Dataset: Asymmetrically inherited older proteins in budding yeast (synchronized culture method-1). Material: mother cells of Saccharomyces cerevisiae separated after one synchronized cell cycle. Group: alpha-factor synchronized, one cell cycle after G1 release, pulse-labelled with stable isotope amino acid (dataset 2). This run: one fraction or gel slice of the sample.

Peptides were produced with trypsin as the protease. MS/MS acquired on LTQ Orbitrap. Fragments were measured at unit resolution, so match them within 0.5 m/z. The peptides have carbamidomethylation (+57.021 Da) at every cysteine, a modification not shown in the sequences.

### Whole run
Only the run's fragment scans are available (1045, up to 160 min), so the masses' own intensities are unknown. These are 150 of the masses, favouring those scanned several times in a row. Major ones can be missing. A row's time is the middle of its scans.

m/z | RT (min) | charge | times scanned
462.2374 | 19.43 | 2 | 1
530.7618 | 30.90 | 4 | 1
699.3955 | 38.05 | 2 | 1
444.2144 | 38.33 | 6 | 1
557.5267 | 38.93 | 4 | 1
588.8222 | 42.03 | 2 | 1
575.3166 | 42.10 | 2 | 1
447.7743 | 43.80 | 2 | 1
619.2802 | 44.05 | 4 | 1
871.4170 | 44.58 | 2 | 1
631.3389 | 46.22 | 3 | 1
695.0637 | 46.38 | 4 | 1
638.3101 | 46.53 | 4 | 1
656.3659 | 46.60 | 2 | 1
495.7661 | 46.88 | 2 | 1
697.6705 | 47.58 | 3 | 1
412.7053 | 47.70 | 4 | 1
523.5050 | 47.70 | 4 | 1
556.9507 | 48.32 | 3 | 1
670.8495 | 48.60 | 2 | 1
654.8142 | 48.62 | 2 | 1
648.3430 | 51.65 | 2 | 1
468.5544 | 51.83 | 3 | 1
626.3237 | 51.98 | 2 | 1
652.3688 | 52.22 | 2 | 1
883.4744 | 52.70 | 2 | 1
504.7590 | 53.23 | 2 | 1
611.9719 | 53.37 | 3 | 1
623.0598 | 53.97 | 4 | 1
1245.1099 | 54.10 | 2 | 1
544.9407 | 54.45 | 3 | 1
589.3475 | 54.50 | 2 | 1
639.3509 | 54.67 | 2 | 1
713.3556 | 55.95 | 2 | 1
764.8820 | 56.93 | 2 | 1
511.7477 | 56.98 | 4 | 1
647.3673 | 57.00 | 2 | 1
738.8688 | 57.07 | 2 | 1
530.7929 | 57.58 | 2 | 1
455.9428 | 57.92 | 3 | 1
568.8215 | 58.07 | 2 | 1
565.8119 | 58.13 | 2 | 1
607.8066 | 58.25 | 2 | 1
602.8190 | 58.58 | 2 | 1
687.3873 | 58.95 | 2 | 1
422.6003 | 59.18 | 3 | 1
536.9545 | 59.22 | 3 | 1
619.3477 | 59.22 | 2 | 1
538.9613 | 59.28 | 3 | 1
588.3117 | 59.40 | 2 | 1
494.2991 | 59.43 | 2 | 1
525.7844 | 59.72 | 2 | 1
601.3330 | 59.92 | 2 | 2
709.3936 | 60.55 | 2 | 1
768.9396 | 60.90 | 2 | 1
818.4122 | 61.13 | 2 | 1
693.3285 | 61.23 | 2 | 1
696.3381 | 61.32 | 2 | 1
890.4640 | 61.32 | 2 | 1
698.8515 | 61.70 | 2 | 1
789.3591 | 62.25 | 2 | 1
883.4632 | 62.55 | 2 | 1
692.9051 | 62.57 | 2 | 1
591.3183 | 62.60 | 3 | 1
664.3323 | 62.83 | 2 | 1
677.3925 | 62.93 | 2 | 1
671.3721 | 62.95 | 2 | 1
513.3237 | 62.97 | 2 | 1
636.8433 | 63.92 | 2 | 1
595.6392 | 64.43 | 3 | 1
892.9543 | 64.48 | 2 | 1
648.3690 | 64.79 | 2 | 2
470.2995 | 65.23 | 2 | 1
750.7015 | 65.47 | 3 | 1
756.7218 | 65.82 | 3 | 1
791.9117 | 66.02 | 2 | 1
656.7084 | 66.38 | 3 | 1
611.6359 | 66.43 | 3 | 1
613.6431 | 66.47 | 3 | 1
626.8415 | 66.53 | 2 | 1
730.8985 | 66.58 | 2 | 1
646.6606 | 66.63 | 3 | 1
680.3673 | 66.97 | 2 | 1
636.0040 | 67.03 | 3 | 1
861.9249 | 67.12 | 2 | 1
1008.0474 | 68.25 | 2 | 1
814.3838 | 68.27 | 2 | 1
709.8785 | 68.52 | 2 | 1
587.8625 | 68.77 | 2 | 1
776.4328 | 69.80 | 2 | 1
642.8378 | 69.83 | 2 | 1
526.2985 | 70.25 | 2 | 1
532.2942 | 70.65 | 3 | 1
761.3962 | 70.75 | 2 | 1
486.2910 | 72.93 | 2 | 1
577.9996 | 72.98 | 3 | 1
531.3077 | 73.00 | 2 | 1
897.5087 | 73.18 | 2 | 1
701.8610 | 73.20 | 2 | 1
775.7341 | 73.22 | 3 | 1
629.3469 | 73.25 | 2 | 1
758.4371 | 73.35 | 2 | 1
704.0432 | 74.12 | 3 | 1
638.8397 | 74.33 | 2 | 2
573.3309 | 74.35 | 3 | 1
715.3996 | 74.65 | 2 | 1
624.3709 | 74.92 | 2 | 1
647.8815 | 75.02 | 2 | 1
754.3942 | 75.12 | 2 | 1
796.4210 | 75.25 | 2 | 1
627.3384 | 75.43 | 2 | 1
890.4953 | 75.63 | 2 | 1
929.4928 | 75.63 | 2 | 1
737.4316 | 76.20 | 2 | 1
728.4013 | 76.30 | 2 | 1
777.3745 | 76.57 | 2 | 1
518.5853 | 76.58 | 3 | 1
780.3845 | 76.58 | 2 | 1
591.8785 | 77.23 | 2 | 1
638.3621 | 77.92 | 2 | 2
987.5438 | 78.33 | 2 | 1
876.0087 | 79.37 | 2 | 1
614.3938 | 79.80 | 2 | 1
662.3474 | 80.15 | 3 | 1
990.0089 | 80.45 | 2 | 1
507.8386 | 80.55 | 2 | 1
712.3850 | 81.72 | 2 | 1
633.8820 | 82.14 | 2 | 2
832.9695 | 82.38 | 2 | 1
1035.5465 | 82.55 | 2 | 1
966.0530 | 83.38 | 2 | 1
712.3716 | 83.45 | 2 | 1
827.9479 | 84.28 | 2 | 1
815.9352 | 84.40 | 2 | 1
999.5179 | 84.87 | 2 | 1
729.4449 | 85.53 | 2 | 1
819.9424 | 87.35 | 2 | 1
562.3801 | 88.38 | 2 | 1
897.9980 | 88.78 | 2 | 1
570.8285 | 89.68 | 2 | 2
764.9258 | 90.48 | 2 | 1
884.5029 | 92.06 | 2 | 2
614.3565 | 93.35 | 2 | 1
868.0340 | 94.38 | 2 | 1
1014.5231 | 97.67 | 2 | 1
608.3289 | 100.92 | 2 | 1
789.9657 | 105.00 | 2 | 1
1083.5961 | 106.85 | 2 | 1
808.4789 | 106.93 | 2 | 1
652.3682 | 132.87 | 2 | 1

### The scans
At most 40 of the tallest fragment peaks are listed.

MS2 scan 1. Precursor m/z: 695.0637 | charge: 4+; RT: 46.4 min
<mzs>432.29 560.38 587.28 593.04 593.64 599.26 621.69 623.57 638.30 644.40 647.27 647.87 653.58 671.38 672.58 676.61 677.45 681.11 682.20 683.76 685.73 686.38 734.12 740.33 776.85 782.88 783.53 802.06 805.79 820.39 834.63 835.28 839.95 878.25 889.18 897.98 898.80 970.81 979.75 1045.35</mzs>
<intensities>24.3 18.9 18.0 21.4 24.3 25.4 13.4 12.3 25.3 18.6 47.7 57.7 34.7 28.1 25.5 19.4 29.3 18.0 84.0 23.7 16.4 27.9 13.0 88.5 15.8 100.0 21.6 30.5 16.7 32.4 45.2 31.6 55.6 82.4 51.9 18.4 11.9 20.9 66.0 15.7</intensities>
Sequences that fit:
* RFESSINTHPHAADGSSYMEQGNNK (fairly high, 90%)
Labelled peaks: y4+ = 432.29, y5+ = 560.38, y7+ = 820.39, b7+ = 834.63, b17++ = 897.98, b18++ = 979.75, b18+++ = 653.58, b19++ = 1045.35, b20+++ = 740.33, b23+++ = 839.95, y6-H2O+ = 671.38, b17-H2O++ = 889.18, b22+++ or b15-H2O++ = 802.06

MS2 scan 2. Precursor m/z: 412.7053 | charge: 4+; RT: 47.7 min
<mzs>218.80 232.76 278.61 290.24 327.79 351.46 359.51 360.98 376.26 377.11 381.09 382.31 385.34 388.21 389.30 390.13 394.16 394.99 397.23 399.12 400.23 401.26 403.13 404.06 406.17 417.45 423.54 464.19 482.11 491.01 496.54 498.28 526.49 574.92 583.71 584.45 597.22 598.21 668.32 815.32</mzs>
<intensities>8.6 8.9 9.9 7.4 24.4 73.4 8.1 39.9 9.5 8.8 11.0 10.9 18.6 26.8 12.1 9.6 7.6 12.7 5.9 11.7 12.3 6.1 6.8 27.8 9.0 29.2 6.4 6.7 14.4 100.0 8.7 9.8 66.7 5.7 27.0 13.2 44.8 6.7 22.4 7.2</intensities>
Sequences that fit:
* HQDTDAFLHSHLAR (high, 99%)
Labelled peaks: y4+ = 496.54, y6++ = 360.98, y7++ = 417.45, y7+++ = 278.61, y8++ = 491.01, y8+++ = 327.79, y9++ = 526.49, y9+++ = 351.46, y10++ = 583.71, y11+++ = 423.54, b3+ = 381.09, b4+ = 482.11, b5+ = 597.22, b6+ = 668.32, b7+ = 815.32, y10-H2O++ = 574.92, b4-H2O+ = 464.19, b7-H2O++ = 399.12, b5+ M+1 = 598.21

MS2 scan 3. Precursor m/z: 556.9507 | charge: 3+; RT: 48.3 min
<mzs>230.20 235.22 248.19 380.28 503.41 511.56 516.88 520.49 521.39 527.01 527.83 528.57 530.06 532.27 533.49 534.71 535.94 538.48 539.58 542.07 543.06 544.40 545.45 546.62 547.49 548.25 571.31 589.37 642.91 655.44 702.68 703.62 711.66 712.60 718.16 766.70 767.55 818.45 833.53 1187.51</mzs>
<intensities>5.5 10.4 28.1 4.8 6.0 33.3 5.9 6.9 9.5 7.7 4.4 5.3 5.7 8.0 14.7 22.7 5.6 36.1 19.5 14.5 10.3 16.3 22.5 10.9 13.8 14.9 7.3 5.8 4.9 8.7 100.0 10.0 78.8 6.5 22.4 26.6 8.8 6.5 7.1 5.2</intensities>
Sequences that fit:
* HPYAWPVTKPEDTK (fairly high, 90%)
Labelled peaks: y2+ = 248.19, y7+ = 818.45, y12++ = 718.16, y13++ = 766.70, y13+++ = 511.56, b2+ = 235.22, b5+ = 655.44, b12++ = 711.66, y2-H2O+ = 230.20, y5-H2O+ = 571.31, b3-H2O+ = 380.28, b7-H2O+ = 833.53, b12-H2O++ = 702.68

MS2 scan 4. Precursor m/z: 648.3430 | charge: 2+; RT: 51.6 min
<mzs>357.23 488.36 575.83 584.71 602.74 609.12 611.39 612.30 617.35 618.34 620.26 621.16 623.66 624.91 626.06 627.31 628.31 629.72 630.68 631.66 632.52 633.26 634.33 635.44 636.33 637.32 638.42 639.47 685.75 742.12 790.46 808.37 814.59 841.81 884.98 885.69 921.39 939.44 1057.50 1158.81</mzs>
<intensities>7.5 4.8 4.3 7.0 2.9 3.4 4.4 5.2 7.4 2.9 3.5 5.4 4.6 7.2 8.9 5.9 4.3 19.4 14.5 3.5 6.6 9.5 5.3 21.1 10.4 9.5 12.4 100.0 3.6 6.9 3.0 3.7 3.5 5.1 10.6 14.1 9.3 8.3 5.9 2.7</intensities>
Sequences that fit:
* HTQDNVIMPLK (high, 99%)
Labelled peaks: y3+ = 357.23, y4+ = 488.36, y7+ = 814.59, y9+ = 1057.50, b7+ = 808.37, b8+ = 939.44, b7-H2O+ = 790.46, b8-H2O+ = 921.39, parent-H2O++ = 639.47

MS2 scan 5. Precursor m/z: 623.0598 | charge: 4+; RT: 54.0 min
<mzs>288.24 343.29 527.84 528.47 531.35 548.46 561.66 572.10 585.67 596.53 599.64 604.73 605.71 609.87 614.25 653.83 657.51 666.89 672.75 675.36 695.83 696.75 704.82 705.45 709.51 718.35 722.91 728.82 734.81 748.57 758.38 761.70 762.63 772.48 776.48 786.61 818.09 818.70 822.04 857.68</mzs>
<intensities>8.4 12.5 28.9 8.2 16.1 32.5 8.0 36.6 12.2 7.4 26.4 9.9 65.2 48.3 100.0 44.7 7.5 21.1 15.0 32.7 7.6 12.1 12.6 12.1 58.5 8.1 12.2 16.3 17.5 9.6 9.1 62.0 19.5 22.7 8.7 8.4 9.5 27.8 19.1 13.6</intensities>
Sequences that fit:
* VETHNHPTAVSPFPGAATGSGGEIR (fairly high, 90%)
Labelled peaks: y2+ = 288.24, y5+ = 531.35, y7+ = 675.36, y8+ = 776.48, b6+ = 718.35, b13++ = 709.51, b15++ = 786.61, b16++ = 822.04, b16+++ = 548.46, b17++ = 857.68, b17+++ = 572.10, b18+++ = 605.71, b20+++ = 653.83, y7-H2O+ = 657.51

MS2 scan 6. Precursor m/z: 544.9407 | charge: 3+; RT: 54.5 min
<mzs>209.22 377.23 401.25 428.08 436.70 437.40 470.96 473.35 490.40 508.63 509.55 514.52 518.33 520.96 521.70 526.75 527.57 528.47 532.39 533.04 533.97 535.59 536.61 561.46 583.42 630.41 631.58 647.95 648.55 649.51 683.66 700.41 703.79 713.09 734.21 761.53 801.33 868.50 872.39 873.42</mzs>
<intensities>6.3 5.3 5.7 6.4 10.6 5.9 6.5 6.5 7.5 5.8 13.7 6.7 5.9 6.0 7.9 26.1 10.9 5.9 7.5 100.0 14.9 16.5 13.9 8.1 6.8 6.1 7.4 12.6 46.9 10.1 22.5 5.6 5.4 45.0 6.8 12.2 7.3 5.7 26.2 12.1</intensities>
Sequences that fit:
* AHYDAENAISALHSK[Label:13C(6)] (high, 99%)
Labelled peaks: y3+ = 377.23, y4+ = 490.40, y5+ = 561.46, y6+ = 648.55, y7+ = 761.53, y12++ = 631.58, y13++ = 713.09, b2+ = 209.22, b7+ = 801.33, b7++ = 401.25, b8+ = 872.39, b8++ = 436.70, y4-NH3+ = 473.35, y6-H2O+ = 630.41, y6+ M+1 = 649.51, b8+ M+1 = 873.42

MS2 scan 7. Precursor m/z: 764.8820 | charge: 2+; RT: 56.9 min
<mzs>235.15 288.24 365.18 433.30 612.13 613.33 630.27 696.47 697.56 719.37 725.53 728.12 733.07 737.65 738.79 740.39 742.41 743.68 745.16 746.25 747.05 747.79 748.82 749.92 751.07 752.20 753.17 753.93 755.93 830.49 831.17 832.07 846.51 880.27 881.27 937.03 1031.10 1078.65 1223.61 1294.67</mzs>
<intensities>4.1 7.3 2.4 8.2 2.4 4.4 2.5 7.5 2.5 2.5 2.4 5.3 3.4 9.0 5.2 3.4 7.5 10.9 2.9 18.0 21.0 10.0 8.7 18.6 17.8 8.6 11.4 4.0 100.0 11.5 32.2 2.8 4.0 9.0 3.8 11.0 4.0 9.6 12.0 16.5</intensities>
Sequences that fit:
* HPAMFVIQGDAGTGK (fairly high, 90%)
Labelled peaks: y5+ = 433.30, y9+ = 846.51, y12+ = 1223.61, y13+ = 1294.67, y14++ = 696.47, b2+ = 235.15, b10-H2O+ = 1078.65, parent-H2O++ = 755.93

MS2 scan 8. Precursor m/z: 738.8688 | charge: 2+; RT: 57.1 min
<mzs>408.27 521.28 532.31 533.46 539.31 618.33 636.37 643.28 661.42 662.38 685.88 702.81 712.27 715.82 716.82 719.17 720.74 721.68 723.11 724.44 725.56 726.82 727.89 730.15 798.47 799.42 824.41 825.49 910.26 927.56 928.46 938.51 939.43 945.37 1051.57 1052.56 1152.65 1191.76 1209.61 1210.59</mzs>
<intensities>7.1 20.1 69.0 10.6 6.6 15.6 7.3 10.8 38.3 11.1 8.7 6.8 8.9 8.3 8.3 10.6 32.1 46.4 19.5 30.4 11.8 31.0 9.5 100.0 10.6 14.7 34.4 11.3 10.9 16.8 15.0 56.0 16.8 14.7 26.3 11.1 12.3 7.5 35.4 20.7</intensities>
Sequences that fit:
* GPIGTLNYEPNSSK (high, 99%)
Labelled peaks: y5+ = 532.31, y6+ = 661.42, y7+ = 824.41, y8+ = 938.51, y9+ = 1051.57, y10+ = 1152.65, y11+ = 1209.61, b6+ = 539.31, b9+ = 945.37, y6-H2O+ = 643.28, y11-H2O+ = 1191.76, b5-H2O+ = 408.27, b6-H2O+ = 521.28, b7-NH3+ = 636.37, b8-H2O+ = 798.47, b8-NH3+ = 799.42, b9-H2O+ = 927.56, parent-H2O++ = 730.15, y5+ M+1 = 533.46, y6+ M+1 = 662.38, y7+ M+1 = 825.49, y8+ M+1 = 939.43, y9+ M+1 = 1052.56, y11+ M+1 = 1210.59

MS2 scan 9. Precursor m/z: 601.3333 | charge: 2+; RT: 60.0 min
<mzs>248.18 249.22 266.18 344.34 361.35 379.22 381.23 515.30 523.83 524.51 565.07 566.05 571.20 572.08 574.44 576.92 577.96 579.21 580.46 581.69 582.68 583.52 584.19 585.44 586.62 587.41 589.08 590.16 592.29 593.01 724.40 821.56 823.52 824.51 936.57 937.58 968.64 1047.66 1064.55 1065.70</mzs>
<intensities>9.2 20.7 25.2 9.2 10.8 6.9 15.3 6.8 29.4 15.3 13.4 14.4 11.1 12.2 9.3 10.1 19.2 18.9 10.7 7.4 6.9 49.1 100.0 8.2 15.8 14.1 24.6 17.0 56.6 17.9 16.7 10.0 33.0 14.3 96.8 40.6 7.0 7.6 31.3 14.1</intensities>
Sequences that fit:
* HQIVETIFSK (high, 99%)
Labelled peaks: y3+ = 381.23, y6+ = 724.40, y7+ = 823.52, y8+ = 936.57, y9+ = 1064.55, b2+ = 266.18, b3+ = 379.22, b7+ = 821.56, b8+ = 968.64, y9-NH3+ = 1047.66, y9-H2O++ = 523.83, b2-H2O+ = 248.18, b2-NH3+ = 249.22, b3-H2O+ = 361.35, parent-H2O++ = 592.29, y7+ M+1 = 824.51, y8+ M+1 = 937.58, y9+ M+1 = 1065.70

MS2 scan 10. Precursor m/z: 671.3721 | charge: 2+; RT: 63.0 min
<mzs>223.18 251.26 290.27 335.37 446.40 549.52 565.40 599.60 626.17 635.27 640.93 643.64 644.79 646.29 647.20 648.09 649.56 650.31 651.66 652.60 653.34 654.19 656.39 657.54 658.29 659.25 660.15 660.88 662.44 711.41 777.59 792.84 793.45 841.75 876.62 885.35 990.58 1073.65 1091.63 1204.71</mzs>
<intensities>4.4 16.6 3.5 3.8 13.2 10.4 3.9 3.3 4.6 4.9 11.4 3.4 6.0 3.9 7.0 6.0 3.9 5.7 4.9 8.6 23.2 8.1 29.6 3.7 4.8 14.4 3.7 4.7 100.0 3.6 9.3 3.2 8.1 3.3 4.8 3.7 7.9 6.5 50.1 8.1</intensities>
Sequences that fit:
* HLTNVLDTISTK (high, 99%)
Labelled peaks: y3+ = 335.37, y5+ = 549.52, y7+ = 777.59, y10+ = 1091.63, y11+ = 1204.71, b2+ = 251.26, b5+ = 565.40, b7+ = 793.45, y10-H2O+ = 1073.65, a2+ = 223.18, parent-H2O++ = 662.44

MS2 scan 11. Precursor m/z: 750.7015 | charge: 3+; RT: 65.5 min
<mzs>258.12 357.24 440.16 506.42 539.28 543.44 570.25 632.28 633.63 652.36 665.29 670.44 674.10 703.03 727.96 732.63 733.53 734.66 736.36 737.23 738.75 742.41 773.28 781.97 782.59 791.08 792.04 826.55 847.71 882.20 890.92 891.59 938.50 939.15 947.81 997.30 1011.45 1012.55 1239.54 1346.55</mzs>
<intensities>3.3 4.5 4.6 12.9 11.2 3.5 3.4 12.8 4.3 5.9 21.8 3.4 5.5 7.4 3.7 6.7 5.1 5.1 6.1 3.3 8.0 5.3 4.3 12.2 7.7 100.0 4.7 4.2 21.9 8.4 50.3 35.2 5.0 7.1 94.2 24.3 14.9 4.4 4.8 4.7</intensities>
Sequences that fit:
* SGLVLSLPHGYDGQGPEHSSGR (fairly high, 90%)
Labelled peaks: y5+ = 543.44, y8+ = 826.55, y10+ = 1011.45, y10++ = 506.42, y13+ = 1346.55, y14++ = 742.41, y15++ = 791.08, y16++ = 847.71, y17++ = 890.92, y18++ = 947.81, y18+++ = 632.28, y19++ = 997.30, y20+++ = 703.03, b3+ = 258.12, b4+ = 357.24, b7+ = 670.44, b12+ = 1239.54, y15-H2O++ = 781.97, y18-H2O++ = 938.50, b6-H2O+ = 539.28, b7-H2O+ = 652.36, y17-H2O++ or y17-NH3++ = 882.20, y10+ M+1 = 1012.55

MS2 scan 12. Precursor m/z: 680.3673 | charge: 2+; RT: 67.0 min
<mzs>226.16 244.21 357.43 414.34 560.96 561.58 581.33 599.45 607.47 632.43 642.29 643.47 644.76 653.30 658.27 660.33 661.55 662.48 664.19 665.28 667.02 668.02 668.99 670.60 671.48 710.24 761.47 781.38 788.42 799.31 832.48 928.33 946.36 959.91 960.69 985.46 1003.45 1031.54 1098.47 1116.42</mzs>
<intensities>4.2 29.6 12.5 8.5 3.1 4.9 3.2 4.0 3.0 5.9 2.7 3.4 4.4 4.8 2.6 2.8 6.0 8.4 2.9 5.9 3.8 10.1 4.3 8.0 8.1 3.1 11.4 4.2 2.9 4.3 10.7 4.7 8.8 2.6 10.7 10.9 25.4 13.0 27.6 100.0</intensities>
Sequences that fit:
* GATVAQAEAFGIPK (high, 99%)
Labelled peaks: y2+ = 244.21, y3+ = 357.43, y4+ = 414.34, y5+ = 561.58, y6+ = 632.43, y7+ = 761.47, y8+ = 832.48, y9+ = 960.69, y10+ = 1031.54, b7+ = 599.45, b9+ = 799.31, b10+ = 946.36, b11+ = 1003.45, b12+ = 1116.42, y2-H2O+ = 226.16, b7-H2O+ = 581.33, b8-H2O+ = 710.24, b9-H2O+ = 781.38, b11-H2O+ = 985.46, b12-H2O+ = 1098.47, parent-H2O++ = 671.48

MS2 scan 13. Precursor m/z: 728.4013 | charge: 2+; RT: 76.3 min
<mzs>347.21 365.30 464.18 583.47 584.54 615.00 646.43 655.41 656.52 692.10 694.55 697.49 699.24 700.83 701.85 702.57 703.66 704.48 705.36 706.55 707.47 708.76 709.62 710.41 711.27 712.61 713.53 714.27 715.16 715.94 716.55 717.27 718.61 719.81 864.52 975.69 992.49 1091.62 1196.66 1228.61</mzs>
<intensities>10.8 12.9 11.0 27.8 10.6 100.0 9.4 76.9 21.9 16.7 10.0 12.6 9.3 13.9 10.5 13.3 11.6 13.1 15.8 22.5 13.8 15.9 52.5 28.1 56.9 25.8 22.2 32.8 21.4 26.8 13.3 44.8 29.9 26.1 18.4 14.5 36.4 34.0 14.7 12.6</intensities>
Sequences that fit:
* NLHVQFATLGDLK (high, 99%)
Labelled peaks: y6+ = 646.43, y7+ = 717.27, y8+ = 864.52, y9+ = 992.49, y10+ = 1091.62, y11+ = 1228.61, y11++ = 615.00, b3+ = 365.30, b4+ = 464.18, b11+ = 1196.66, b12++ = 655.41, b3-H2O+ = 347.21

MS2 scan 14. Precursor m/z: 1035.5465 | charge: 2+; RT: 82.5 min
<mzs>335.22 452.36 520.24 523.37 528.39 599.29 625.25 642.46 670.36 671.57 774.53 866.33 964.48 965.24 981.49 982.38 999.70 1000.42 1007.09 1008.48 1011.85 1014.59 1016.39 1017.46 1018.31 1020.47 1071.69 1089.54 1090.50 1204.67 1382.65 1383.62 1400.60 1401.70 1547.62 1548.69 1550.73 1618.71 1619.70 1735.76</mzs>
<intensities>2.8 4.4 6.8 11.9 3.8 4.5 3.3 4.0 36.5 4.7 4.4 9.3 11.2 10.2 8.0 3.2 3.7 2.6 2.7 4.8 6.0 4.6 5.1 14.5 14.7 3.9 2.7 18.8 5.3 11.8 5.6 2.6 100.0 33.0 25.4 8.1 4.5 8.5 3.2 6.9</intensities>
Sequences that fit:
* AAPVLAFPVDGPNSTIGGASTK (fairly high, 90%)
Labelled peaks: y3+ = 335.22, y6+ = 520.24, y12+ = 1089.54, y13+ = 1204.67, y15+ = 1400.60, y16+ = 1547.62, y16++ = 774.53, y17+ = 1618.71, y21++ = 1000.42, b5+ = 452.36, b6+ = 523.37, b7+ = 670.36, b10+ = 981.49, b16+ = 1550.73, b19+ = 1735.76, y11-H2O+ = 1014.59, y15-H2O+ = 1382.65, b11-H2O+ = 1020.47, a7+ = 642.46, b9+ or y18++ = 866.33, y20++ or b10-NH3+ = 964.48, b10+ M+1 = 982.38, y12+ M+1 = 1090.50, y15+ M+1 = 1401.70, y16+ M+1 = 1548.69, y17+ M+1 = 1619.70

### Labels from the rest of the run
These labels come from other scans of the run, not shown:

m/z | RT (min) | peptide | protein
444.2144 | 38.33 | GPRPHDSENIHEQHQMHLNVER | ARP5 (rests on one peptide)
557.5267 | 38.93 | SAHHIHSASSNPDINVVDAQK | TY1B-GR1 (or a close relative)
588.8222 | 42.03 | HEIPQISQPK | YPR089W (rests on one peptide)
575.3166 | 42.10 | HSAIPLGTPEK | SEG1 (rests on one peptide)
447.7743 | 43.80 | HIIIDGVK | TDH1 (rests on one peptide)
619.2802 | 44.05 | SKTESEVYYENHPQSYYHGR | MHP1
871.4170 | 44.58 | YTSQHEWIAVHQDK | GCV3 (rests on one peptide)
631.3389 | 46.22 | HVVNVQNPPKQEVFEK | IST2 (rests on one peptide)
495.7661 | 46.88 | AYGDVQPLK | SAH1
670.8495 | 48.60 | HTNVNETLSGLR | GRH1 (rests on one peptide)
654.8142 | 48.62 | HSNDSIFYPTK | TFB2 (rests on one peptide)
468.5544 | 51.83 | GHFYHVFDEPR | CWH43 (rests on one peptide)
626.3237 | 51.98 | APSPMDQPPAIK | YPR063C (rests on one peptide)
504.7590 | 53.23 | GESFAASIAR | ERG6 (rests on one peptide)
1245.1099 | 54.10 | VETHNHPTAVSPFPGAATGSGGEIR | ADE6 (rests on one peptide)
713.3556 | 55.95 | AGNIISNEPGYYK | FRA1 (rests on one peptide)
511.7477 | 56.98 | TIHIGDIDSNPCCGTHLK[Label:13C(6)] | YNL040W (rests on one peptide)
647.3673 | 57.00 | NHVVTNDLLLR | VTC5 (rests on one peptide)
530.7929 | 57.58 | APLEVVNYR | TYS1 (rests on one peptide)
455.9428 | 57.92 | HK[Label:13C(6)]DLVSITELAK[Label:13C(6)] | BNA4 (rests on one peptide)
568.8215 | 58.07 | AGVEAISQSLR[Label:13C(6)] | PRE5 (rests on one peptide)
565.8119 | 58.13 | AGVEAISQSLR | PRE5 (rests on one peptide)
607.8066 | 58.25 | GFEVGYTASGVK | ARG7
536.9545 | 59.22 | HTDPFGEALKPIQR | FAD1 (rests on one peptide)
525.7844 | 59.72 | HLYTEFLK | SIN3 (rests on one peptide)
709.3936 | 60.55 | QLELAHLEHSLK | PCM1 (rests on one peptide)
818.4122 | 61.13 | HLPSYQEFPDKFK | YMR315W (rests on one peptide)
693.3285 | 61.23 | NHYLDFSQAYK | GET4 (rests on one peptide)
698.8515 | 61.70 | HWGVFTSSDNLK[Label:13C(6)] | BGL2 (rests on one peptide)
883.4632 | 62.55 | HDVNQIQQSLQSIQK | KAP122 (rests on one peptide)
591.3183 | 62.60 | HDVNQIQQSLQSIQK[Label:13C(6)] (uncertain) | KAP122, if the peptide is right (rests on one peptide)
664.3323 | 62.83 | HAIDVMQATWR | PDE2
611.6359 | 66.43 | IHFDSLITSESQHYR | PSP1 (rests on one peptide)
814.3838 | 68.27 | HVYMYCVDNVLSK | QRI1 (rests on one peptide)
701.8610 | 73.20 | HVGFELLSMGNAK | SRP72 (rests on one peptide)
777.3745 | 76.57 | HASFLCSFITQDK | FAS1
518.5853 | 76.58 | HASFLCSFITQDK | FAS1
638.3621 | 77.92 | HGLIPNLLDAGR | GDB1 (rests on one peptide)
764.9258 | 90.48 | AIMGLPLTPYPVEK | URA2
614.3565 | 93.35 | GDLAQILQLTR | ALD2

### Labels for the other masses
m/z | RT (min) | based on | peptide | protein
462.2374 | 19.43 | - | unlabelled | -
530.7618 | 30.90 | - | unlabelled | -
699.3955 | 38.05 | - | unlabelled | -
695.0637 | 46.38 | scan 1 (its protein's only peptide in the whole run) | RFESSINTHPHAADGSSYMEQGNNK | SKI6 (rests on one peptide)
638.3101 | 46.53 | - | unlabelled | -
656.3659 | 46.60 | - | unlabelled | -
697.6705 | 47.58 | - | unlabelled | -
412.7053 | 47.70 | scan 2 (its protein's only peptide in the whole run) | HQDTDAFLHSHLAR | PMT4 (rests on one peptide)
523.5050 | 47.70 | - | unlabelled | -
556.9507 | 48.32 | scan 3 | HPYAWPVTKPEDTK | ZWF1
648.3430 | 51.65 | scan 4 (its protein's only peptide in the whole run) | HTQDNVIMPLK | RIB5 (rests on one peptide)
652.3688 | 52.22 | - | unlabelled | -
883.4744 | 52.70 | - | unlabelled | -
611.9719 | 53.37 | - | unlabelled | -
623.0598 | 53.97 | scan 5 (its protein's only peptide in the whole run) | VETHNHPTAVSPFPGAATGSGGEIR | ADE6 (rests on one peptide)
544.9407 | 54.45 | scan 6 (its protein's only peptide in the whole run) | AHYDAENAISALHSK[Label:13C(6)] | MYO1 (rests on one peptide)
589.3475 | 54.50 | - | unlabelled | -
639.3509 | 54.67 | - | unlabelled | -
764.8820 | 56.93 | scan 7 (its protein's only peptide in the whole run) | HPAMFVIQGDAGTGK | YPL245W (rests on one peptide)
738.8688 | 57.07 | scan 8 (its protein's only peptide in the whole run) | GPIGTLNYEPNSSK | PGA3 (rests on one peptide)
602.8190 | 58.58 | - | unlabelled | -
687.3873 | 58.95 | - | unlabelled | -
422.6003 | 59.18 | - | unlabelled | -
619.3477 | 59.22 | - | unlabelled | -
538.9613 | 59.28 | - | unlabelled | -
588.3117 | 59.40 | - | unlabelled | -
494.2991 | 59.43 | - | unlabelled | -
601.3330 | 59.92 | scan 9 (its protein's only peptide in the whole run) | HQIVETIFSK | ORC1 (rests on one peptide)
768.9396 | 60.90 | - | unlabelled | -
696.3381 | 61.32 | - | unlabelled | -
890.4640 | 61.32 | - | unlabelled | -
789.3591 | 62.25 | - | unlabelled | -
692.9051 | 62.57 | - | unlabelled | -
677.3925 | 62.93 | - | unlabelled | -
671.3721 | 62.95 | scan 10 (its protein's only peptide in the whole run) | HLTNVLDTISTK | SWI6 (rests on one peptide)
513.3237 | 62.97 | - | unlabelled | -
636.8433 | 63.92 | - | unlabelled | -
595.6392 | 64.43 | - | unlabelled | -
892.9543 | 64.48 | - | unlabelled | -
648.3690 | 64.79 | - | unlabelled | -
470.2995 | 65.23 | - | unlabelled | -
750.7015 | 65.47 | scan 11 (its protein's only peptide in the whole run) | SGLVLSLPHGYDGQGPEHSSGR | KGD1 (rests on one peptide)
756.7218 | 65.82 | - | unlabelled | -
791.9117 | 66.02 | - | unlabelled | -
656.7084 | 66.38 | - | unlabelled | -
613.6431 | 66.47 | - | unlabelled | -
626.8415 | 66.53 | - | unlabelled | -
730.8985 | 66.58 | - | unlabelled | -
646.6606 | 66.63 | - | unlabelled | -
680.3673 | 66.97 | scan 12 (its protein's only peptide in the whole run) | GATVAQAEAFGIPK | RPA49 (rests on one peptide)
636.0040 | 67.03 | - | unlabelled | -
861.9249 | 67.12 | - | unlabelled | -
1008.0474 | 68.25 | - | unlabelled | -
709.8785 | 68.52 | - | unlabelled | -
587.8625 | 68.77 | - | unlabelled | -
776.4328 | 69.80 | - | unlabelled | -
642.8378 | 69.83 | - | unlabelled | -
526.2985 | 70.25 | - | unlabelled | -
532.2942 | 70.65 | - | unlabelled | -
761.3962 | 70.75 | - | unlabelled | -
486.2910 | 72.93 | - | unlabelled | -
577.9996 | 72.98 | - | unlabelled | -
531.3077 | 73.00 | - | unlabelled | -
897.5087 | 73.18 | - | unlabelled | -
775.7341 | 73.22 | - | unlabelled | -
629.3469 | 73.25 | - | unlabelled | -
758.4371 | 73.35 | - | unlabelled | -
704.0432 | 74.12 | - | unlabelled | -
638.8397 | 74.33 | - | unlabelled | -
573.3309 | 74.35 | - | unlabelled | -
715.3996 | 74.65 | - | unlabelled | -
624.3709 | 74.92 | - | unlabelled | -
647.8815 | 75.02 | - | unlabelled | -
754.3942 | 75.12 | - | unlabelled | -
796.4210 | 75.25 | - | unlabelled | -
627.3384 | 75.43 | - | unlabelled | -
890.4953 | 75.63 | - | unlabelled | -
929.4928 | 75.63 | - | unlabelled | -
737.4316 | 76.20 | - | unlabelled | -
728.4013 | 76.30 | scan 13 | NLHVQFATLGDLK | SEC26
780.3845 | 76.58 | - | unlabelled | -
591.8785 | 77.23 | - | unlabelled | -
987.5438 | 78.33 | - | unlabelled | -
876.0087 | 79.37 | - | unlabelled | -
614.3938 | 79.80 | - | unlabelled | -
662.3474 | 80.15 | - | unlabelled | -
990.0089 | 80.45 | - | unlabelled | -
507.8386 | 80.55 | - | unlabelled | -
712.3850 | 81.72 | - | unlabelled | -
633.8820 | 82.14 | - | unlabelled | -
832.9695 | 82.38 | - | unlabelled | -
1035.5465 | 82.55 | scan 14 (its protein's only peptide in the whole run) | AAPVLAFPVDGPNSTIGGASTK | PAL1 (rests on one peptide)
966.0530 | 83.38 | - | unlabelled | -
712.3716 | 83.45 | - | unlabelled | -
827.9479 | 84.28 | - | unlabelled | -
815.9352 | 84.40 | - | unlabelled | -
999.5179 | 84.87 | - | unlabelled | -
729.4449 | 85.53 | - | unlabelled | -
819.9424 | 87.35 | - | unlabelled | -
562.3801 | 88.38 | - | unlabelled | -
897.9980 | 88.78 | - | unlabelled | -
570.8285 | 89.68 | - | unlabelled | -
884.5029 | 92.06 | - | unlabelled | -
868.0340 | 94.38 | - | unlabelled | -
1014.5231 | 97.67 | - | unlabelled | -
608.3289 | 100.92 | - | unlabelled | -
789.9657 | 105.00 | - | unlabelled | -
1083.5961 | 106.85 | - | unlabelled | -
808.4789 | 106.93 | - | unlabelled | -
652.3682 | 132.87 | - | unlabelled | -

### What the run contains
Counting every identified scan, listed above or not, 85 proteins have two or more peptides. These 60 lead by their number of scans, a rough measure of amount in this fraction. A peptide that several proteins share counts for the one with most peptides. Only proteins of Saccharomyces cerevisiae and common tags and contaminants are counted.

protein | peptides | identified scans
Phosphoglycerate kinase (PGK1, P00560) | 4 | 16
Fatty acid synthase subunit beta (FAS1, P07149) | 7 | 8
Fructose-bisphosphate aldolase (FBA1, P14540) | 3 | 8
Elongation factor 2 (EFT1, P32324) | 6 | 7
Multifunctional protein URA2 (URA2, P07259) | 6 | 7
Enolase 2 (ENO2, P00925) | 4 | 7
Ribosome-associated molecular chaperone SSB2 (SSB2, P40150) | 4 | 6
Acetyl-CoA carboxylase (ACC1, Q00955) | 4 | 5
Heat shock protein SSA1 (SSA1, P10591) (or a close relative) | 4 | 5
Fatty acid synthase subunit alpha (FAS2, P19097) | 4 | 4
Lysine--tRNA ligase, cytoplasmic (KRS1, P15180) | 4 | 4
Pyruvate kinase 1 (CDC19, P00549) | 4 | 4
ATP-dependent 6-phosphofructokinase subunit alpha (PFK1, P16861) | 4 | 4
Glucokinase-1 (GLK1, P17709) | 4 | 4
Adenosylhomocysteinase (SAH1, P39954) | 4 | 4
Serine hydroxymethyltransferase, cytosolic (SHM2, P37291) | 3 | 4
Ketol-acid reductoisomerase, mitochondrial (ILV5, P06168) | 3 | 4
Elongation factor 1-alpha (TEF1, P02994) | 2 | 4
3-isopropylmalate dehydratase (LEU1, P07264) | 2 | 4
ATP-dependent molecular chaperone HSC82 (HSC82, P15108) | 2 | 4
Large ribosomal subunit protein uL14A (RPL23A, P0CX41) | 2 | 4
Pyruvate decarboxylase isozyme 1 (PDC1, P06169) | 2 | 4
Phosphatidylinositol-3-phosphatase SAC1 (SAC1, P32368) | 3 | 3
Asparagine synthetase [glutamine-hydrolyzing] 2 (ASN2, P49090) | 3 | 3
Importin subunit beta-4 (KAP123, P40069) | 3 | 3
Import motor subunit, mitochondrial (SSC1, P0CS90) | 3 | 3
ATP synthase subunit beta, mitochondrial (ATP2, P00830) | 3 | 3
Protein SCP160 (SCP160, P06105) | 3 | 3
Keratin, type II cytoskeletal 1 (KRT1, P04264, Homo sapiens), a common contaminant | 3 | 3
Cystathionine beta-synthase (CYS4, P32582) | 2 | 3
NADP-dependent alcohol dehydrogenase 6 (ADH6, Q04894) | 2 | 3
Protein SPA2 (SPA2, P23201) | 2 | 3
Transposon Ty1-GR1 Gag-Pol polyprotein (TY1B-GR1, Q12141) (or a close relative) | 2 | 3
Glutathione reductase (GLR1, P41921) | 2 | 3
Heat shock protein 104 (HSP104, P31539) | 2 | 3
Glutamate synthase [NADH] (GLT1, Q12680) | 2 | 3
Dihydroxy-acid dehydratase, mitochondrial (ILV3, P39522) | 2 | 3
Leucine--tRNA ligase, cytoplasmic (CDC60, P26637) | 2 | 3
Ornithine aminotransferase (CAR2, P07991) | 2 | 3
V-type proton ATPase catalytic subunit A (VMA1, P17255) | 2 | 3
Magnesium-activated aldehyde dehydrogenase, cytosolic (ALD6, P54115) | 2 | 3
Cell division control protein 48 (CDC48, P25694) | 2 | 3
Glutamine--fructose-6-phosphate aminotransferase [isomerizing] (GFA1, P14742) | 2 | 3
Gamma-glutamyl phosphate reductase (PRO2, P54885) | 2 | 3
Keratin, type I cytoskeletal 10 (KRT10, P13645, Homo sapiens), a common contaminant | 2 | 3
Protein disulfide-isomerase (PDI1, P17967) | 2 | 2
Saccharopepsin (PEP4, P07267) | 2 | 2
Serine hydroxymethyltransferase, mitochondrial (SHM1, P37292) | 2 | 2
Small ribosomal subunit protein uS3 (RPS3, P05750) | 2 | 2
Chorismate synthase ARO2 (ARO2, P28777) | 2 | 2
3',5'-cyclic-nucleotide phosphodiesterase 2 (PDE2, P06776) | 2 | 2
ATP-dependent 6-phosphofructokinase subunit beta (PFK2, P16862) | 2 | 2
Adenylosuccinate synthetase (ADE12, P80210) | 2 | 2
Small ribosomal subunit protein eS21B (RPS21B, Q3E754) | 2 | 2
Farnesyl pyrophosphate synthase (ERG20, P08524) | 2 | 2
Glucose-6-phosphate 1-dehydrogenase (ZWF1, P11412) | 2 | 2
Heat shock protein 26 (HSP26, P15992) | 2 | 2
Phosphoglycerate mutase 1 (GPM1, P00950) | 2 | 2
UTP--glucose-1-phosphate uridylyltransferase (UGP1, P32861) | 2 | 2
Arginine biosynthesis bifunctional protein ArgJ, mitochondrial (ARG7, Q04728) | 2 | 2